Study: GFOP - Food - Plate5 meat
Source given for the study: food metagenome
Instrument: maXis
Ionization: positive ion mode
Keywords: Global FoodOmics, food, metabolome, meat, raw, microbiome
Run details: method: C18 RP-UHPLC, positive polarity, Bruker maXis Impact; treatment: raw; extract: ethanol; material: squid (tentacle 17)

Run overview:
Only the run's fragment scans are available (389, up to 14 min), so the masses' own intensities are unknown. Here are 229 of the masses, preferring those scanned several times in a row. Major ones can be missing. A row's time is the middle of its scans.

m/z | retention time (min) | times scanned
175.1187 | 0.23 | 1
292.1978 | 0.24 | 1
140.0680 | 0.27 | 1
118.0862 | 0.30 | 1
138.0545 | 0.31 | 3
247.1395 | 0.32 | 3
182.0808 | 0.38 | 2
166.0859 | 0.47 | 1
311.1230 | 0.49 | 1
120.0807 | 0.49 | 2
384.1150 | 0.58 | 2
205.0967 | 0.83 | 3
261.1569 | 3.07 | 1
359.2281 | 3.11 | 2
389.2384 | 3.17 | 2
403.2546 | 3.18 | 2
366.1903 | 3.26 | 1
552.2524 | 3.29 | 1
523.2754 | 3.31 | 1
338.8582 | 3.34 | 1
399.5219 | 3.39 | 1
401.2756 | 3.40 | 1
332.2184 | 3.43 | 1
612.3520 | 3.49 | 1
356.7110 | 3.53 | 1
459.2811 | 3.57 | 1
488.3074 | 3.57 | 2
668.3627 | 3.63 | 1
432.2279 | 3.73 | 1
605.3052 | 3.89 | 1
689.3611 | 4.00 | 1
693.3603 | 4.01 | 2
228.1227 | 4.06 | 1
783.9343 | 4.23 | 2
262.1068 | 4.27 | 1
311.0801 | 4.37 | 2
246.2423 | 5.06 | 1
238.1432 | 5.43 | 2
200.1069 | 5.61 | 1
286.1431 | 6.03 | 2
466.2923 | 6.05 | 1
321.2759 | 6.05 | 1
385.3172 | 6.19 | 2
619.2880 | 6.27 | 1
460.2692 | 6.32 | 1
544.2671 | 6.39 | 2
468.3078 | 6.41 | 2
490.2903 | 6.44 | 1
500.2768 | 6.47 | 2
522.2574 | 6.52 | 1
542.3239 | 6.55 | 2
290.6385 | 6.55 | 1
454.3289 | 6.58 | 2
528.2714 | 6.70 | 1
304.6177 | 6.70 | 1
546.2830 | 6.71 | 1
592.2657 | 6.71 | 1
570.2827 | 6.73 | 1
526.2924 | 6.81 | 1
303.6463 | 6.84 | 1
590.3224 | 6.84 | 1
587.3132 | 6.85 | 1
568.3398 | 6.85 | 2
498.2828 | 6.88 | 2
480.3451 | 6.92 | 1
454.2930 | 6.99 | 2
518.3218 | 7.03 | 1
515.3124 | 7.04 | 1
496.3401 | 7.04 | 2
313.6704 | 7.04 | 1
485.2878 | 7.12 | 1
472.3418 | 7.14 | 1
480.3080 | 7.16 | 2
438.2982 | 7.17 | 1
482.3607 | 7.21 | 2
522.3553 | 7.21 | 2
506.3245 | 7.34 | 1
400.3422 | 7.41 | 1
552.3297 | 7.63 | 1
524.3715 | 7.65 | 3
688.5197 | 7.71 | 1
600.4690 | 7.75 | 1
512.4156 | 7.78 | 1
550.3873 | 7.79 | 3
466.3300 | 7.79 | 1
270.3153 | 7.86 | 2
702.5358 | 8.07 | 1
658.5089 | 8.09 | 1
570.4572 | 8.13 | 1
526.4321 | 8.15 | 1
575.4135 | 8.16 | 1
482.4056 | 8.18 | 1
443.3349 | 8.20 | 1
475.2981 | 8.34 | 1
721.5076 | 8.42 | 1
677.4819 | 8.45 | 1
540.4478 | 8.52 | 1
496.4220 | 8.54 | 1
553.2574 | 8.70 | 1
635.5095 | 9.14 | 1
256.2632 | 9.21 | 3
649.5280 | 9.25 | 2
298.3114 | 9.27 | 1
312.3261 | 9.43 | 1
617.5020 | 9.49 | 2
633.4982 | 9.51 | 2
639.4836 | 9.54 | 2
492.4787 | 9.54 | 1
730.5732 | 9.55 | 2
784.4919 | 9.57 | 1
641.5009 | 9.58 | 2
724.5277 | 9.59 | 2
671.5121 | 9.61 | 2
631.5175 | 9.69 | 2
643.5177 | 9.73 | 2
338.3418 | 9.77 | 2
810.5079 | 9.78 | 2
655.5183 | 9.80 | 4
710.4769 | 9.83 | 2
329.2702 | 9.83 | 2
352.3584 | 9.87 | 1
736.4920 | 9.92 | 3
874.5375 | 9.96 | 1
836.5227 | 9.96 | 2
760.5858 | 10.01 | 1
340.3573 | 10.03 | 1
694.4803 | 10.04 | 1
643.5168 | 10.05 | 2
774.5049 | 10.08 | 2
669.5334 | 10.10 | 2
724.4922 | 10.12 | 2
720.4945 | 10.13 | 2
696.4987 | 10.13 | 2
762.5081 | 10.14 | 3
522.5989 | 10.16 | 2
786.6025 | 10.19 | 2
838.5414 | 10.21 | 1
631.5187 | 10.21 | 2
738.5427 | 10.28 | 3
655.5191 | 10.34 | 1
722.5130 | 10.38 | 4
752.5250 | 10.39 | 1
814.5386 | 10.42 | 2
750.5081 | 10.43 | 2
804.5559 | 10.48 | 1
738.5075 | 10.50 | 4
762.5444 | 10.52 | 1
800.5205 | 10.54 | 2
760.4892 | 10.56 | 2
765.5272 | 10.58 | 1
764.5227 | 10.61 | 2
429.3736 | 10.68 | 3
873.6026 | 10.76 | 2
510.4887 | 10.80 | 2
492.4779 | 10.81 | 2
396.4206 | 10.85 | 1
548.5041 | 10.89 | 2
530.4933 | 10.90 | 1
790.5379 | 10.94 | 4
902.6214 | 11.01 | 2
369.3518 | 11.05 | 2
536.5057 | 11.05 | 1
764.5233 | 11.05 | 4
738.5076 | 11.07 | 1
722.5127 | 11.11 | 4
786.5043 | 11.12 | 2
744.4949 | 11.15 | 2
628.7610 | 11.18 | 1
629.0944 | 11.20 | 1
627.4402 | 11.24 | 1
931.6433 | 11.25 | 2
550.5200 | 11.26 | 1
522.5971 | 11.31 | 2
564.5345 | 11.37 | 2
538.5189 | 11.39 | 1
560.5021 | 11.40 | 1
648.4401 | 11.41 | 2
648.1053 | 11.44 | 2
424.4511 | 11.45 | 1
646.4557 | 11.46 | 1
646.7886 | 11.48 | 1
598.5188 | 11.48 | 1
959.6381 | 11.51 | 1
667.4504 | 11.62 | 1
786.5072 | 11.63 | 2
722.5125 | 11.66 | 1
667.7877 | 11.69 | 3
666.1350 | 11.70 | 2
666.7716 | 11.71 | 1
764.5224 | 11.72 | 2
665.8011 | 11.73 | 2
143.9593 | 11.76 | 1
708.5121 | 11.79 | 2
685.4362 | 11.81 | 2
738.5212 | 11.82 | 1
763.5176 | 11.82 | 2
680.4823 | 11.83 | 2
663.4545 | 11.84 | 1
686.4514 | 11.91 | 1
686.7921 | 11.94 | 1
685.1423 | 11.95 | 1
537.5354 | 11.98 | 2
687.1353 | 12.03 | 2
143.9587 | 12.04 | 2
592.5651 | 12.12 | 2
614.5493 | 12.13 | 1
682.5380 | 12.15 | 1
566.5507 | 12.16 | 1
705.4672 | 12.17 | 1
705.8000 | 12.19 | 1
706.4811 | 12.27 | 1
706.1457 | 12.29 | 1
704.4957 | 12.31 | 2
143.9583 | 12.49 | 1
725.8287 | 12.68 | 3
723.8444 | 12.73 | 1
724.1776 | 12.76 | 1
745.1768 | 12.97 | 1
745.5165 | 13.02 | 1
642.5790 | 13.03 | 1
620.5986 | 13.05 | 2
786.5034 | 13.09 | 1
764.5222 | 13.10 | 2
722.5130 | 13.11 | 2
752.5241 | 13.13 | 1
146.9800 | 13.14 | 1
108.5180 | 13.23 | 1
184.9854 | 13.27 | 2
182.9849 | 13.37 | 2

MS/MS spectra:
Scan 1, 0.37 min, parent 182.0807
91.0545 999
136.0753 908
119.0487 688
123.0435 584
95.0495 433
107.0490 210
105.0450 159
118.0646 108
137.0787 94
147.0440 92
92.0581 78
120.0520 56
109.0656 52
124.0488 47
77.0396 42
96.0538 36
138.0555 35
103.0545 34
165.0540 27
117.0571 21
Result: Putatively Tyrosine (C9H11NO3, [M+H]+): NC(Cc1ccc(O)cc1)C(=O)O.
Annotated peaks:
- 91.0545 C7H7+ benzyl/tropylium
- 95.0495 C6H7O+ (piece *c1ccc(O)cc1)
- 103.0545 C8H7+ loss of CH5NO3
- 107.0490 C7H7O+ hydroxybenzyl
- 109.0656 C7H9O+ (piece *Cc1ccc(O)cc1)
- 118.0646 C8H8N+ loss of CH2O2 + H2O
- 119.0487 C8H7O+ loss of CH5NO2
- 123.0435 C7H7O2+ loss of C2H5NO
- 136.0753 C8H10NO+ tyrosine immonium
- 147.0440 C9H7O2+ loss of H2O + NH3
- 165.0540 C9H9O3+ loss of NH3

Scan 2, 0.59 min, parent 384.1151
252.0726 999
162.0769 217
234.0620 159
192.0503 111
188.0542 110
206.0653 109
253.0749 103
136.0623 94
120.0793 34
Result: C14H17N5O8, seen as [M+H]+. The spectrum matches S-N6-succinyladenosine, O=C(O)CC(Nc1ncnc2c1ncn2C1OC(CO)C(O)C1O)C(=O)O (MSI level 2).
Annotated peaks:
- 136.0623 C5H6N5+ protonated adenine
- 188.0542 C5H8N4O4+•
- 192.0503 C6H10NO6+
- 206.0653 C7H12NO6+
- 252.0726 C9H10N5O4+ (piece *n1cnc2c(NC(CC(=O)O)C(=O)O)ncnc21)

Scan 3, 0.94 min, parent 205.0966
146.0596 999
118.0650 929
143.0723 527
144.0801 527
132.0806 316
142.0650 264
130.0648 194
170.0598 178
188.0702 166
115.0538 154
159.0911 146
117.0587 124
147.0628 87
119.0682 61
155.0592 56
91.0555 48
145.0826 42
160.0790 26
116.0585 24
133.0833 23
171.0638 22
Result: [M+H]+, C11H12N2O2, NC(Cc1c[nH]c2ccccc12)C(=O)O, Tryptophan [level 2]. Class: Indoles and derivatives.
Annotated peaks:
- 115.0538 C9H7+ loss of C2H6N2O2
- 118.0650 C8H8N+ (piece *c1c[nH]c2ccccc12)
- 130.0648 C9H8N+ indolylmethyl (quinolinium)
- 132.0806 C9H10N+ (piece *Cc1c[nH]c2ccccc12)
- 142.0650 C10H8N+ loss of CH5NO2
- 143.0723 C10H9N+•
- 144.0801 C10H10N+ loss of CH3NO2
- 146.0596 C9H8NO+ loss of C2H5NO
- 159.0911 C10H11N2+ tryptophan immonium
- 170.0598 C11H8NO+ loss of H2O + NH3
- 188.0702 C11H10NO2+ loss of NH3

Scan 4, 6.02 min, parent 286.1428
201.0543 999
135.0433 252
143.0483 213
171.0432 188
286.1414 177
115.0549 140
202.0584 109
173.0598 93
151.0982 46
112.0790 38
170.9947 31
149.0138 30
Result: [M+H]+, C17H19NO3, O=C(C=CC=Cc1ccc2c(c1)OCO2)N1CCCCC1, Piperine [level 2]. Compound class: Alkaloids and derivatives.
Annotated peaks:
- 115.0549 C9H7+
- 135.0433 C8H7O2+
- 143.0483 C10H7O+
- 171.0432 C11H7O2+
- 173.0598 C11H9O2+ (piece *C=CC=Cc1ccc2c(c1)OCO2)
- 201.0543 C12H9O3+ (piece *C(=O)C=CC=Cc1ccc2c(c1)OCO2)
- 286.1414 precursor

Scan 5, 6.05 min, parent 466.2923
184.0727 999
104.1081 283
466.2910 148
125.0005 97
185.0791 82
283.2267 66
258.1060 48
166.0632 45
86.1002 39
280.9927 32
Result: Lipid: LPC 14:1 (C22H44NO7P, [M+H]+).
Annotated peaks:
- 125.0005 C2H6O4P+
- 166.0632 C5H13NO3P+
- 184.0727 C5H15NO4P+
- 283.2267 C17H31O3+
- 466.2910 precursor

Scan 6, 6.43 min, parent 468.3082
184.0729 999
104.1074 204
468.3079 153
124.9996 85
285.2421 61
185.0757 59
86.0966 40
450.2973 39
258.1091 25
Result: lysophosphatidylcholine; LPC 14:0; C22H46NO7P; [M+H]+.
Annotated peaks:
- 86.0966 C5H12N+
- 104.1074 C5H14NO+
- 124.9996 C2H6O4P+
- 184.0729 C5H15NO4P+
- 285.2421 C17H33O3+
- 468.3079 precursor

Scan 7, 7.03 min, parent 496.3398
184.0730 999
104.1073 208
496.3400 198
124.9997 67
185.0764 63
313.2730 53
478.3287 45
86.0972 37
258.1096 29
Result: lysophosphatidylcholine; LPC 16:0; C24H50NO7P; [M+H]+.
Annotated peaks:
- 104.1073 C5H14NO+
- 124.9997 C2H6O4P+
- 184.0730 C5H15NO4P+
- 313.2730 C19H37O3+
- 478.3287 C24H49NO6P+ loss of H2O
- 496.3400 precursor

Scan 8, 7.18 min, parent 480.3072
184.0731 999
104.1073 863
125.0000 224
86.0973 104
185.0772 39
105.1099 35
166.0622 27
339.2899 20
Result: Lipid: LPC 15:1 (C23H46NO7P, [M+H]+). The chain is known only by its carbons and double bonds.
Annotated peaks:
- 86.0973 C5H12N+
- 104.1073 C5H14NO+
- 125.0000 C2H6O4P+
- 184.0731 C5H15NO4P+

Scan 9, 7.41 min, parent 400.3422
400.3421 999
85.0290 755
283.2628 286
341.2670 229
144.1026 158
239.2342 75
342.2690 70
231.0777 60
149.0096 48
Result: acylcarnitine; CAR 16:0; C23H45NO4; [M+H]+.
Annotated peaks:
- 85.0290 C4H5O2+
- 144.1026 C7H14NO2+
- 283.2628 C18H35O2+
- 400.3421 precursor

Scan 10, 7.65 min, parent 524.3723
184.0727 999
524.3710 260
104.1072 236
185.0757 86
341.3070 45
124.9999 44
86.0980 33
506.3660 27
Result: Lipid: LPC 18:0 (C26H54NO7P, [M+H]+).
Annotated peaks:
- 104.1072 C5H14NO+
- 124.9999 C2H6O4P+
- 184.0727 C5H15NO4P+
- 524.3710 precursor

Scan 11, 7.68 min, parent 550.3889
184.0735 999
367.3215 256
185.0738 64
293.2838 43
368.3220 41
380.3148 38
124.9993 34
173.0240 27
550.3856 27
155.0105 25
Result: Lipid LPC 20:1 (C28H56NO7P, [M+H]+); chains and positions are not fixed.
Annotated peaks:
- 184.0735 C5H15NO4P+
- 293.2838 C20H37O+
- 367.3215 C23H43O3+
- 550.3856 precursor

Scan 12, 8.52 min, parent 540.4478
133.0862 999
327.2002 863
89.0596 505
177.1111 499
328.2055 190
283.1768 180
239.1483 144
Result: [M+NH4]+ of C28H58O8; a weak lead is CCCCCCCCCCCCCCOCCOCCOCCOCCOCCOCCOCCO or something close to it. Likely class: Organooxygen compounds.
Annotated peaks:
- 239.1483 C10H23O6+
- 327.2002 C14H31O8+

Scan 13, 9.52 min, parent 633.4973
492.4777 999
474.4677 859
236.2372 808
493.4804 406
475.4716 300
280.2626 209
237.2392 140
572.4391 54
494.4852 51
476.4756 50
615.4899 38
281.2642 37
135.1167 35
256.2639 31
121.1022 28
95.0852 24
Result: Probably PE-Cer 32:1;O2, C34H69N2O6P, as [M+H]+.
Annotated peaks:
- 236.2372 C16H30N+
- 280.2626 C18H34NO+
- 474.4677 C32H60NO+
- 492.4777 C32H62NO2+

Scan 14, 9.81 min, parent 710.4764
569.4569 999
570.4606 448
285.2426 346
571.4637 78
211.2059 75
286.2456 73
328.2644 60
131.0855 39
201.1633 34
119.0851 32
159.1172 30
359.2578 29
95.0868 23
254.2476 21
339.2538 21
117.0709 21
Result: Fragments are those of a phosphatidylethanolamine. Mass fits PE 34:5, C39H68NO8P, as [M+H]+.
Annotated peaks:
- 211.2059 C14H27O+
- 285.2426 C17H33O3+
- 328.2644 C22H34NO+
- 569.4569 C37H61O4+

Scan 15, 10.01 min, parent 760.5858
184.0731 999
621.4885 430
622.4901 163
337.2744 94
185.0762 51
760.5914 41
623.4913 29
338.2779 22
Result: Level 3: PC 34:1 | C42H82NO8P | [M+H]+.
Annotated peaks:
- 184.0731 C5H15NO4P+
- 337.2744 C21H37O3+

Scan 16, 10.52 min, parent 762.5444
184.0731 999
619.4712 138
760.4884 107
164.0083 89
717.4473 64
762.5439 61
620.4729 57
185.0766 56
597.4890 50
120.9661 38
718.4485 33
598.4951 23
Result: Level 3: PC O-36:7 | C44H76NO7P | [M+H]+.
Annotated peaks:
- 184.0731 C5H15NO4P+
- 597.4890 C39H65O4+
- 762.5439 precursor

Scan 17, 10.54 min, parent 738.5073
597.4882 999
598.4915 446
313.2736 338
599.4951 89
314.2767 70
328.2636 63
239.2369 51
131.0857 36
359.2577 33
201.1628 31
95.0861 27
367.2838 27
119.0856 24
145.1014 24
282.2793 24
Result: [M+H]+ of PE 36:5, C41H72NO8P (rule-based lipid annotation).
Annotated peaks:
- 239.2369 C16H31O+
- 313.2736 C19H37O3+
- 328.2636 C22H34NO+
- 597.4882 C39H65O4+

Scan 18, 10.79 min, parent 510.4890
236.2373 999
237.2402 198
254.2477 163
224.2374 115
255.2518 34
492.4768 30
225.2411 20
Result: Probably Cer 32:1;O2, C32H63NO3, as [M+H]+.
Annotated peaks:
- 224.2374 C15H30N+
- 236.2373 C16H30N+
- 254.2477 C16H32NO+

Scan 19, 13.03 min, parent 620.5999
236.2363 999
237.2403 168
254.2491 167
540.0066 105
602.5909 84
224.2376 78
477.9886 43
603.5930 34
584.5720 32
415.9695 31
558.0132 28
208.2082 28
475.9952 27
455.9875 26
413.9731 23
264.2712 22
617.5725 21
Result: A weak lead: Cer 40:2;O2, C40H77NO3, [M+H]+.
Annotated peaks:
- 224.2376 C15H30N+
- 236.2363 C16H30N+
- 254.2491 C16H32NO+

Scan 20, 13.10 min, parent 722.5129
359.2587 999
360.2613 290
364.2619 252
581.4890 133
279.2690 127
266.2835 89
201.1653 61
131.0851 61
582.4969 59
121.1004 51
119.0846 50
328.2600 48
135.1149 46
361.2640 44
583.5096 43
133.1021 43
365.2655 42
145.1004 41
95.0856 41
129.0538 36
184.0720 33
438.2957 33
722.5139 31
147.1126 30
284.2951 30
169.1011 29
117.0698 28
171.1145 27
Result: Level 3: C41H72NO7P | [M+H]+ | PE O-36:6 or isomer. Compound class: ether phosphatidylethanolamine.
Annotated peaks:
- 95.0856 C7H11+
- 117.0698 C9H9+
- 119.0846 C9H11+
- 121.1004 C9H13+
- 129.0538 C6H9O3+
- 131.0851 C10H11+
- 133.1021 C10H13+
- 145.1004 C11H13+
- 169.1011 C13H13+
- 266.2835 C18H36N+
- 279.2690 C19H35O+
- 284.2951 C18H38NO+
- 359.2587 C23H35O3+
- 722.5139 precursor

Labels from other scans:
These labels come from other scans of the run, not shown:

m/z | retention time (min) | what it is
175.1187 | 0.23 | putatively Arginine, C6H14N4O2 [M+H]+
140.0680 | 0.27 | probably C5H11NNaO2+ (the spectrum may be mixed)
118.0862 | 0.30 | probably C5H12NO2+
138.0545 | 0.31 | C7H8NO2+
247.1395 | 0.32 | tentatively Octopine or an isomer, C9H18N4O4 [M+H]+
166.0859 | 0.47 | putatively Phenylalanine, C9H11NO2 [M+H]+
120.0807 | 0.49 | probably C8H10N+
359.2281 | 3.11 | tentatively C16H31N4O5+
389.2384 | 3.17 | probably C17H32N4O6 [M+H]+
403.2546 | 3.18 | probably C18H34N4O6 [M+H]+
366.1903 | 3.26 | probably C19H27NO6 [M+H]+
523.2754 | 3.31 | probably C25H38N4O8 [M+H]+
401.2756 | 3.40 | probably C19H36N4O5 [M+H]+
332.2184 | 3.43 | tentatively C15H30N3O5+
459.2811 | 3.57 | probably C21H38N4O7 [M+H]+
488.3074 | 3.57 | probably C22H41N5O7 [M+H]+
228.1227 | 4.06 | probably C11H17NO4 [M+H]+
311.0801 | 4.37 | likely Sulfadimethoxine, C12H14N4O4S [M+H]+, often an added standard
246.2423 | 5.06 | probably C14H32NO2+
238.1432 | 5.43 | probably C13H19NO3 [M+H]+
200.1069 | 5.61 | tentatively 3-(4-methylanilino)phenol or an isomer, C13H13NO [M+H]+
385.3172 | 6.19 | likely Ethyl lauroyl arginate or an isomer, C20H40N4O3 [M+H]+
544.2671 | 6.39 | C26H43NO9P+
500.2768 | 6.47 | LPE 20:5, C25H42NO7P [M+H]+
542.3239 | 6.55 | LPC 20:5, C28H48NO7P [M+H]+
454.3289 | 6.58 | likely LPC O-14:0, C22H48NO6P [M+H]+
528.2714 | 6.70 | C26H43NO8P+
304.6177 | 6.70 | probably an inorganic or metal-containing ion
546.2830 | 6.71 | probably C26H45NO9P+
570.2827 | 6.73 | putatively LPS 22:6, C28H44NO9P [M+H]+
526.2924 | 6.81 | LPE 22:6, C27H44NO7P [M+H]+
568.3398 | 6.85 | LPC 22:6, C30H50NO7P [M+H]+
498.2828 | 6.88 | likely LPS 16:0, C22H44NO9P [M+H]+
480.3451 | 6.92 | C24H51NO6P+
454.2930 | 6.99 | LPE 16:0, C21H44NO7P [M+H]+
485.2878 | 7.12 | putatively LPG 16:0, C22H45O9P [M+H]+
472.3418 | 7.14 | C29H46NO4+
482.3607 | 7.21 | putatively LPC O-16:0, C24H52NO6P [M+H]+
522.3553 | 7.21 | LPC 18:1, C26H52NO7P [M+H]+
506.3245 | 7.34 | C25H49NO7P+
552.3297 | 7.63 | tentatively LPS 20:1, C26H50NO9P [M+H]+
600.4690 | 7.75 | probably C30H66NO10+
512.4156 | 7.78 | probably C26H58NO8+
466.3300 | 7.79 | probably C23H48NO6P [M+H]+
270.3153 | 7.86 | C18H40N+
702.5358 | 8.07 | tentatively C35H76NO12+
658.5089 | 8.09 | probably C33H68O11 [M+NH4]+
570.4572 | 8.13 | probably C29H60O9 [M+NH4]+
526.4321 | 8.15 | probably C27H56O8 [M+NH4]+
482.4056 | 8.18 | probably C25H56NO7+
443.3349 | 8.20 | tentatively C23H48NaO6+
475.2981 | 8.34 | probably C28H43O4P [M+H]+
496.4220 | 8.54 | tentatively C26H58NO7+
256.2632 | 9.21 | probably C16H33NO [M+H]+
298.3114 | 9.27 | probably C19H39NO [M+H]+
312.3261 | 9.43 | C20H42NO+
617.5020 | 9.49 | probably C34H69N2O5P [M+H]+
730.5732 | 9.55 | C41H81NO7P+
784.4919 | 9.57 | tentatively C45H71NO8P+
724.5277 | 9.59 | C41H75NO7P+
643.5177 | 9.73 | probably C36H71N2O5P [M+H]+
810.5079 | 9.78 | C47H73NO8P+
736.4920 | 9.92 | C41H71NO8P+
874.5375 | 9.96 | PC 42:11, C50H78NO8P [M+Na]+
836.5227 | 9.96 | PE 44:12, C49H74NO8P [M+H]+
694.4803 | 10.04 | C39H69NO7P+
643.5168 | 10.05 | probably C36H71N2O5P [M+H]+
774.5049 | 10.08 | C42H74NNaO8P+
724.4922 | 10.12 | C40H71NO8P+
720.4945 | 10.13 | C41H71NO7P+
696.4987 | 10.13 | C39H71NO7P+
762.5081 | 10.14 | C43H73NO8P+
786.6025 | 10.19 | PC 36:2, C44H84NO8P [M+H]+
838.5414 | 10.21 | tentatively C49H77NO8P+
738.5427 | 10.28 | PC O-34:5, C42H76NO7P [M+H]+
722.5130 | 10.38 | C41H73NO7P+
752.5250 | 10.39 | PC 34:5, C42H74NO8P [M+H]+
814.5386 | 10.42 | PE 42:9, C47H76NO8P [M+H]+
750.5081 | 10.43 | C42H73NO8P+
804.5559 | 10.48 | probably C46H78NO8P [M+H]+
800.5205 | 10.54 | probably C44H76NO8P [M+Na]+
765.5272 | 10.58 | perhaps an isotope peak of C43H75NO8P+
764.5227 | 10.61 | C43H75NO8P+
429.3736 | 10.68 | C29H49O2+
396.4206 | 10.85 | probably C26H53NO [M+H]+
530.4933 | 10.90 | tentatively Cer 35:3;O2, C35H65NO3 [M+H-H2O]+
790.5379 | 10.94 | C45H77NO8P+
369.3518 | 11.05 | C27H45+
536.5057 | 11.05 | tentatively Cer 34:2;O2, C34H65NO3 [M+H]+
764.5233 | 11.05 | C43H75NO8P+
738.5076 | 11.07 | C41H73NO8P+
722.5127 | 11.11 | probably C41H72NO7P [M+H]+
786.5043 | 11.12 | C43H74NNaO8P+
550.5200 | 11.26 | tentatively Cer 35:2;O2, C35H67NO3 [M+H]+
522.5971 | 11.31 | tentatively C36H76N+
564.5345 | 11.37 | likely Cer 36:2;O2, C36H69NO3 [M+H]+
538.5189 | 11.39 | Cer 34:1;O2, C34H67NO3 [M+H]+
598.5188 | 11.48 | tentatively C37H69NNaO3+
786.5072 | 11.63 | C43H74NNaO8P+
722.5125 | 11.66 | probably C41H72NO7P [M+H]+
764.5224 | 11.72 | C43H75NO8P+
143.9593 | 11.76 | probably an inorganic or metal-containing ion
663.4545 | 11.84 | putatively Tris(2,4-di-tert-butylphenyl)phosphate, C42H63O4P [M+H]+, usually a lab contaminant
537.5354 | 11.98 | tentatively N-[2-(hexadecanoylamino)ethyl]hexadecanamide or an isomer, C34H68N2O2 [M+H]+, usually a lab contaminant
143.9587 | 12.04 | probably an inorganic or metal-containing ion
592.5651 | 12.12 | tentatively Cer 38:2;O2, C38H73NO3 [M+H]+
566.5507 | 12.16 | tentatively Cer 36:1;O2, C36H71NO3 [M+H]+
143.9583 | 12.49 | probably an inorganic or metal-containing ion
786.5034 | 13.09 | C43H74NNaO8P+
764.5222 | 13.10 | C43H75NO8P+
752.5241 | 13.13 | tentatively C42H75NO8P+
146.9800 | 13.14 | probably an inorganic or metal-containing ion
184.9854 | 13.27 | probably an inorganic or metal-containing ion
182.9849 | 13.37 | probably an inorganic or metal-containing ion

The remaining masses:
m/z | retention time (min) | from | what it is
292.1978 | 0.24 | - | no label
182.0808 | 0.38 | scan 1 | putatively Tyrosine, C9H11NO3 [M+H]+
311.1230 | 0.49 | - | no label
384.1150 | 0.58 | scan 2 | putatively S-N6-succinyladenosine, C14H17N5O8 [M+H]+
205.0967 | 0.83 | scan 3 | putatively Tryptophan, C11H12N2O2 [M+H]+
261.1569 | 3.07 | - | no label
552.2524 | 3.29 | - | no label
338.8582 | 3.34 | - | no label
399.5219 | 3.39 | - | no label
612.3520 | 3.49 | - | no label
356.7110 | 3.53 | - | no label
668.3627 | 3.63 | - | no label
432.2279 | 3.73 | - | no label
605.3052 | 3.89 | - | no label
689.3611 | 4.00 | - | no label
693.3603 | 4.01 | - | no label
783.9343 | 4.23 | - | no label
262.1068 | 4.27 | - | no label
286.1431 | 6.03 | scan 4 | putatively Piperine, C17H19NO3 [M+H]+
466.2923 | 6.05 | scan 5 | LPC 14:1, C22H44NO7P [M+H]+
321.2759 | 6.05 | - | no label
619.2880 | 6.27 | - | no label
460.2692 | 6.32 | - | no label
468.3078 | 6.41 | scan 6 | LPC 14:0, C22H46NO7P [M+H]+
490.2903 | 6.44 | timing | probably [M+Na]+ of the molecule that gives 468.3078 (LPC 14:0)
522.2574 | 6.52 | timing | probably [M+Na]+ of the molecule that gives 500.2768 (LPE 20:5)
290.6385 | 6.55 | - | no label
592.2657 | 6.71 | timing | probably [M+Na]+ of the molecule that gives 570.2827 (putatively LPS 22:6)
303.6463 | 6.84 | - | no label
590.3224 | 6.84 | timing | probably [M+Na]+ of the molecule that gives 568.3398 (LPC 22:6)
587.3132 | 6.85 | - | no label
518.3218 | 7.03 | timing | probably [M+Na]+ of the molecule that gives 496.3401 (LPC 16:0)
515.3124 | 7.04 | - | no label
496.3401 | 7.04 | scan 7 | LPC 16:0, C24H50NO7P [M+H]+
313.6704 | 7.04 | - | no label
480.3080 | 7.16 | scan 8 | LPC 15:1, C23H46NO7P [M+H]+
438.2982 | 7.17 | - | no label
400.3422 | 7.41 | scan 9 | CAR 16:0, C23H45NO4 [M+H]+
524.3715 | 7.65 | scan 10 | LPC 18:0, C26H54NO7P [M+H]+
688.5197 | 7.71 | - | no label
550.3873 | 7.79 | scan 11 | LPC 20:1, C28H56NO7P [M+H]+
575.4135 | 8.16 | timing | probably [M+Na]+ of the molecule that gives 570.4572 (C29H60O9)
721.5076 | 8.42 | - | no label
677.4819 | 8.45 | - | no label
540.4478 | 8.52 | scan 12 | tentatively CCCCCCCCCCCCCCOCCOCCOCCOCCOCCOCCOCCO or an isomer, C28H58O8 [M+NH4]+, usually a lab contaminant
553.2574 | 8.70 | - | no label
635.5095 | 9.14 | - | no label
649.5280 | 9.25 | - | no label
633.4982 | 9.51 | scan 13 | likely PE-Cer 32:1;O2, C34H69N2O6P [M+H]+
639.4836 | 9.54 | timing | probably [M+Na]+ of the molecule that gives 617.5020 (C34H69N2O5P)
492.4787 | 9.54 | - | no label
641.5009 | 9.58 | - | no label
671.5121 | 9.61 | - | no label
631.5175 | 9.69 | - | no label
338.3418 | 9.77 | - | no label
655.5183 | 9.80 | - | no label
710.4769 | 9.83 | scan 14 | PE 34:5, C39H68NO8P [M+H]+
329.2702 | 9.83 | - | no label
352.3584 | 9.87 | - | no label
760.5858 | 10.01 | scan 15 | PC 34:1, C42H82NO8P [M+H]+
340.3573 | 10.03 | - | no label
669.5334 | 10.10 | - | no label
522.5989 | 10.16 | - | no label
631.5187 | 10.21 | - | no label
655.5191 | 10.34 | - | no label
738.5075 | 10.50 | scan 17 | PE 36:5, C41H72NO8P [M+H]+
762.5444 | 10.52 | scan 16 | PC O-36:7, C44H76NO7P [M+H]+
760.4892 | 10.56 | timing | probably [M+Na]+ of the molecule that gives 738.5075 (PE 36:5)
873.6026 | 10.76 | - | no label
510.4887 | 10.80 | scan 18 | likely Cer 32:1;O2, C32H63NO3 [M+H]+
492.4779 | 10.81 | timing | probably [M+H-H2O]+ of the molecule that gives 510.4887 (likely Cer 32:1;O2)
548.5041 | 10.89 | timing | probably [M+H]+ of the molecule that gives 530.4933 (tentatively Cer 35:3;O2)
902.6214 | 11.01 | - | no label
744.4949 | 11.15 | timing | probably [M+Na]+ of the molecule that gives 722.5127 (C41H72NO7P)
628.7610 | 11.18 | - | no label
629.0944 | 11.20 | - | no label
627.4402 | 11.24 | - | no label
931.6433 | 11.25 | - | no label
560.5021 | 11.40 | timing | probably [M+Na]+ of the molecule that gives 538.5189 (Cer 34:1;O2)
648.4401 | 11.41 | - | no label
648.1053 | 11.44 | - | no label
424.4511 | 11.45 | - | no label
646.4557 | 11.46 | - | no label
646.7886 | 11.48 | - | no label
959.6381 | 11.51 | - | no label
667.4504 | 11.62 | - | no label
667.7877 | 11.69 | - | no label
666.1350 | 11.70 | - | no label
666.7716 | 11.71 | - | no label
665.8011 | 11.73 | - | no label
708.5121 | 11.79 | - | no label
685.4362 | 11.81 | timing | probably [M+Na]+ of the molecule that gives 663.4545 (putatively Tris(2,4-di-tert-butylphenyl)phosphate), usually a lab contaminant
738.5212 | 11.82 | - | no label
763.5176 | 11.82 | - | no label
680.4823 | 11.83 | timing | probably [M+NH4]+ of the molecule that gives 663.4545 (putatively Tris(2,4-di-tert-butylphenyl)phosphate), usually a lab contaminant
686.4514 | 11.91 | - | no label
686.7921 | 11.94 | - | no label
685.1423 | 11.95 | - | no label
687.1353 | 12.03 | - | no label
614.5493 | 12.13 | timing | probably [M+Na]+ of the molecule that gives 592.5651 (tentatively Cer 38:2;O2)
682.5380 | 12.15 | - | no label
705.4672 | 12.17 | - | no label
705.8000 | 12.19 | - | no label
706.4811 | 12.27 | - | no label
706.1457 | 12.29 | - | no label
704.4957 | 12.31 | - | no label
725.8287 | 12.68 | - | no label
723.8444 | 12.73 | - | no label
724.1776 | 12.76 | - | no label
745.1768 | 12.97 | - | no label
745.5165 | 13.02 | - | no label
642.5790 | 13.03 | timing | probably [M+Na]+ of the molecule that gives 620.5986 (tentatively Cer 40:2;O2)
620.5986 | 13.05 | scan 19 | tentatively Cer 40:2;O2, C40H77NO3 [M+H]+
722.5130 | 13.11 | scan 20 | tentatively PE O-36:6 or an isomer, C41H72NO7P [M+H]+
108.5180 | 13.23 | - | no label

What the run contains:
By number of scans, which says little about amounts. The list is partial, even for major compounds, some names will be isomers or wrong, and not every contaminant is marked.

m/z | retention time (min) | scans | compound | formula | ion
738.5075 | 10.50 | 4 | PE 36:5 | C41H72NO8P | [M+H]+
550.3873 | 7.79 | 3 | LPC 20:1 | C28H56NO7P | [M+H]+
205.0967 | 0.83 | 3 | putatively Tryptophan | C11H12N2O2 | [M+H]+
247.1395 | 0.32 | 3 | tentatively Octopine or an isomer | C9H18N4O4 | [M+H]+
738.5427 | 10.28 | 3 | PC O-34:5 | C42H76NO7P | [M+H]+
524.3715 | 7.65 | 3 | LPC 18:0 | C26H54NO7P | [M+H]+
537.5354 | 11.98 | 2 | tentatively N-[2-(hexadecanoylamino)ethyl]hexadecanamide or an isomer, usually a lab contaminant | C34H68N2O2 | [M+H]+
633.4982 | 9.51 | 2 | likely PE-Cer 32:1;O2 | C34H69N2O6P | [M+H]+
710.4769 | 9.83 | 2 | PE 34:5 | C39H68NO8P | [M+H]+
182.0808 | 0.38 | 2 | putatively Tyrosine | C9H11NO3 | [M+H]+
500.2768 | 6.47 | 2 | LPE 20:5 | C25H42NO7P | [M+H]+
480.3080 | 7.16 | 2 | LPC 15:1 | C23H46NO7P | [M+H]+
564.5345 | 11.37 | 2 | likely Cer 36:2;O2 | C36H69NO3 | [M+H]+
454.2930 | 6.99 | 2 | LPE 16:0 | C21H44NO7P | [M+H]+
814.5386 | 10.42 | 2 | PE 42:9 | C47H76NO8P | [M+H]+
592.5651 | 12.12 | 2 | tentatively Cer 38:2;O2 | C38H73NO3 | [M+H]+
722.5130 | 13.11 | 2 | tentatively PE O-36:6 or an isomer | C41H72NO7P | [M+H]+
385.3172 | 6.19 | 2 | likely Ethyl lauroyl arginate or an isomer | C20H40N4O3 | [M+H]+
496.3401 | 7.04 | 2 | LPC 16:0 | C24H50NO7P | [M+H]+
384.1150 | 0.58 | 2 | putatively S-N6-succinyladenosine | C14H17N5O8 | [M+H]+
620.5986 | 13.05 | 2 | tentatively Cer 40:2;O2 | C40H77NO3 | [M+H]+
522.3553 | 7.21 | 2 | LPC 18:1 | C26H52NO7P | [M+H]+
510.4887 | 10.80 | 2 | likely Cer 32:1;O2 | C32H63NO3 | [M+H]+
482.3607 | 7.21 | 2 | putatively LPC O-16:0 | C24H52NO6P | [M+H]+
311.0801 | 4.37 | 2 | likely Sulfadimethoxine, often an added standard | C12H14N4O4S | [M+H]+
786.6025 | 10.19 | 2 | PC 36:2 | C44H84NO8P | [M+H]+
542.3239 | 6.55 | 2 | LPC 20:5 | C28H48NO7P | [M+H]+
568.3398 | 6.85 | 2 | LPC 22:6 | C30H50NO7P | [M+H]+
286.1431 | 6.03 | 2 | putatively Piperine | C17H19NO3 | [M+H]+
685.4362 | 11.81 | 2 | putatively Tris(2,4-di-tert-butylphenyl)phosphate, usually a lab contaminant | C42H63O4P | probably [M+Na]+
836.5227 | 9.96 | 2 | PE 44:12 | C49H74NO8P | [M+H]+
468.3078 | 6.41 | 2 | LPC 14:0 | C22H46NO7P | [M+H]+
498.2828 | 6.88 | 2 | likely LPS 16:0 | C22H44NO9P | [M+H]+
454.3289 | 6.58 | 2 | likely LPC O-14:0 | C22H48NO6P | [M+H]+
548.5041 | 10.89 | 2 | tentatively Cer 35:3;O2 | C35H65NO3 | probably [M+H]+
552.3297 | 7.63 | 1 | tentatively LPS 20:1 | C26H50NO9P | [M+H]+
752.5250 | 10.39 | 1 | PC 34:5 | C42H74NO8P | [M+H]+
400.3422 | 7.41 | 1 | CAR 16:0 | C23H45NO4 | [M+H]+
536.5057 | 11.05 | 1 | tentatively Cer 34:2;O2 | C34H65NO3 | [M+H]+
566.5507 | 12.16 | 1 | tentatively Cer 36:1;O2 | C36H71NO3 | [M+H]+
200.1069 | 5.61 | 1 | tentatively 3-(4-methylanilino)phenol or an isomer | C13H13NO | [M+H]+
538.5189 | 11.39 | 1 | Cer 34:1;O2 | C34H67NO3 | [M+H]+
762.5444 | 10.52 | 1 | PC O-36:7 | C44H76NO7P | [M+H]+
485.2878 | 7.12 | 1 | putatively LPG 16:0 | C22H45O9P | [M+H]+
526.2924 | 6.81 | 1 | LPE 22:6 | C27H44NO7P | [M+H]+
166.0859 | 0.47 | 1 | putatively Phenylalanine | C9H11NO2 | [M+H]+
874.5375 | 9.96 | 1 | PC 42:11 | C50H78NO8P | [M+Na]+
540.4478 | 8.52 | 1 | tentatively CCCCCCCCCCCCCCOCCOCCOCCOCCOCCOCCOCCO or an isomer, usually a lab contaminant | C28H58O8 | [M+NH4]+
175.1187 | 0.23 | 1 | putatively Arginine | C6H14N4O2 | [M+H]+
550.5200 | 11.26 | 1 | tentatively Cer 35:2;O2 | C35H67NO3 | [M+H]+
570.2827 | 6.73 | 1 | putatively LPS 22:6 | C28H44NO9P | [M+H]+
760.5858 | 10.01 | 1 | PC 34:1 | C42H82NO8P | [M+H]+
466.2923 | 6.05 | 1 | LPC 14:1 | C22H44NO7P | [M+H]+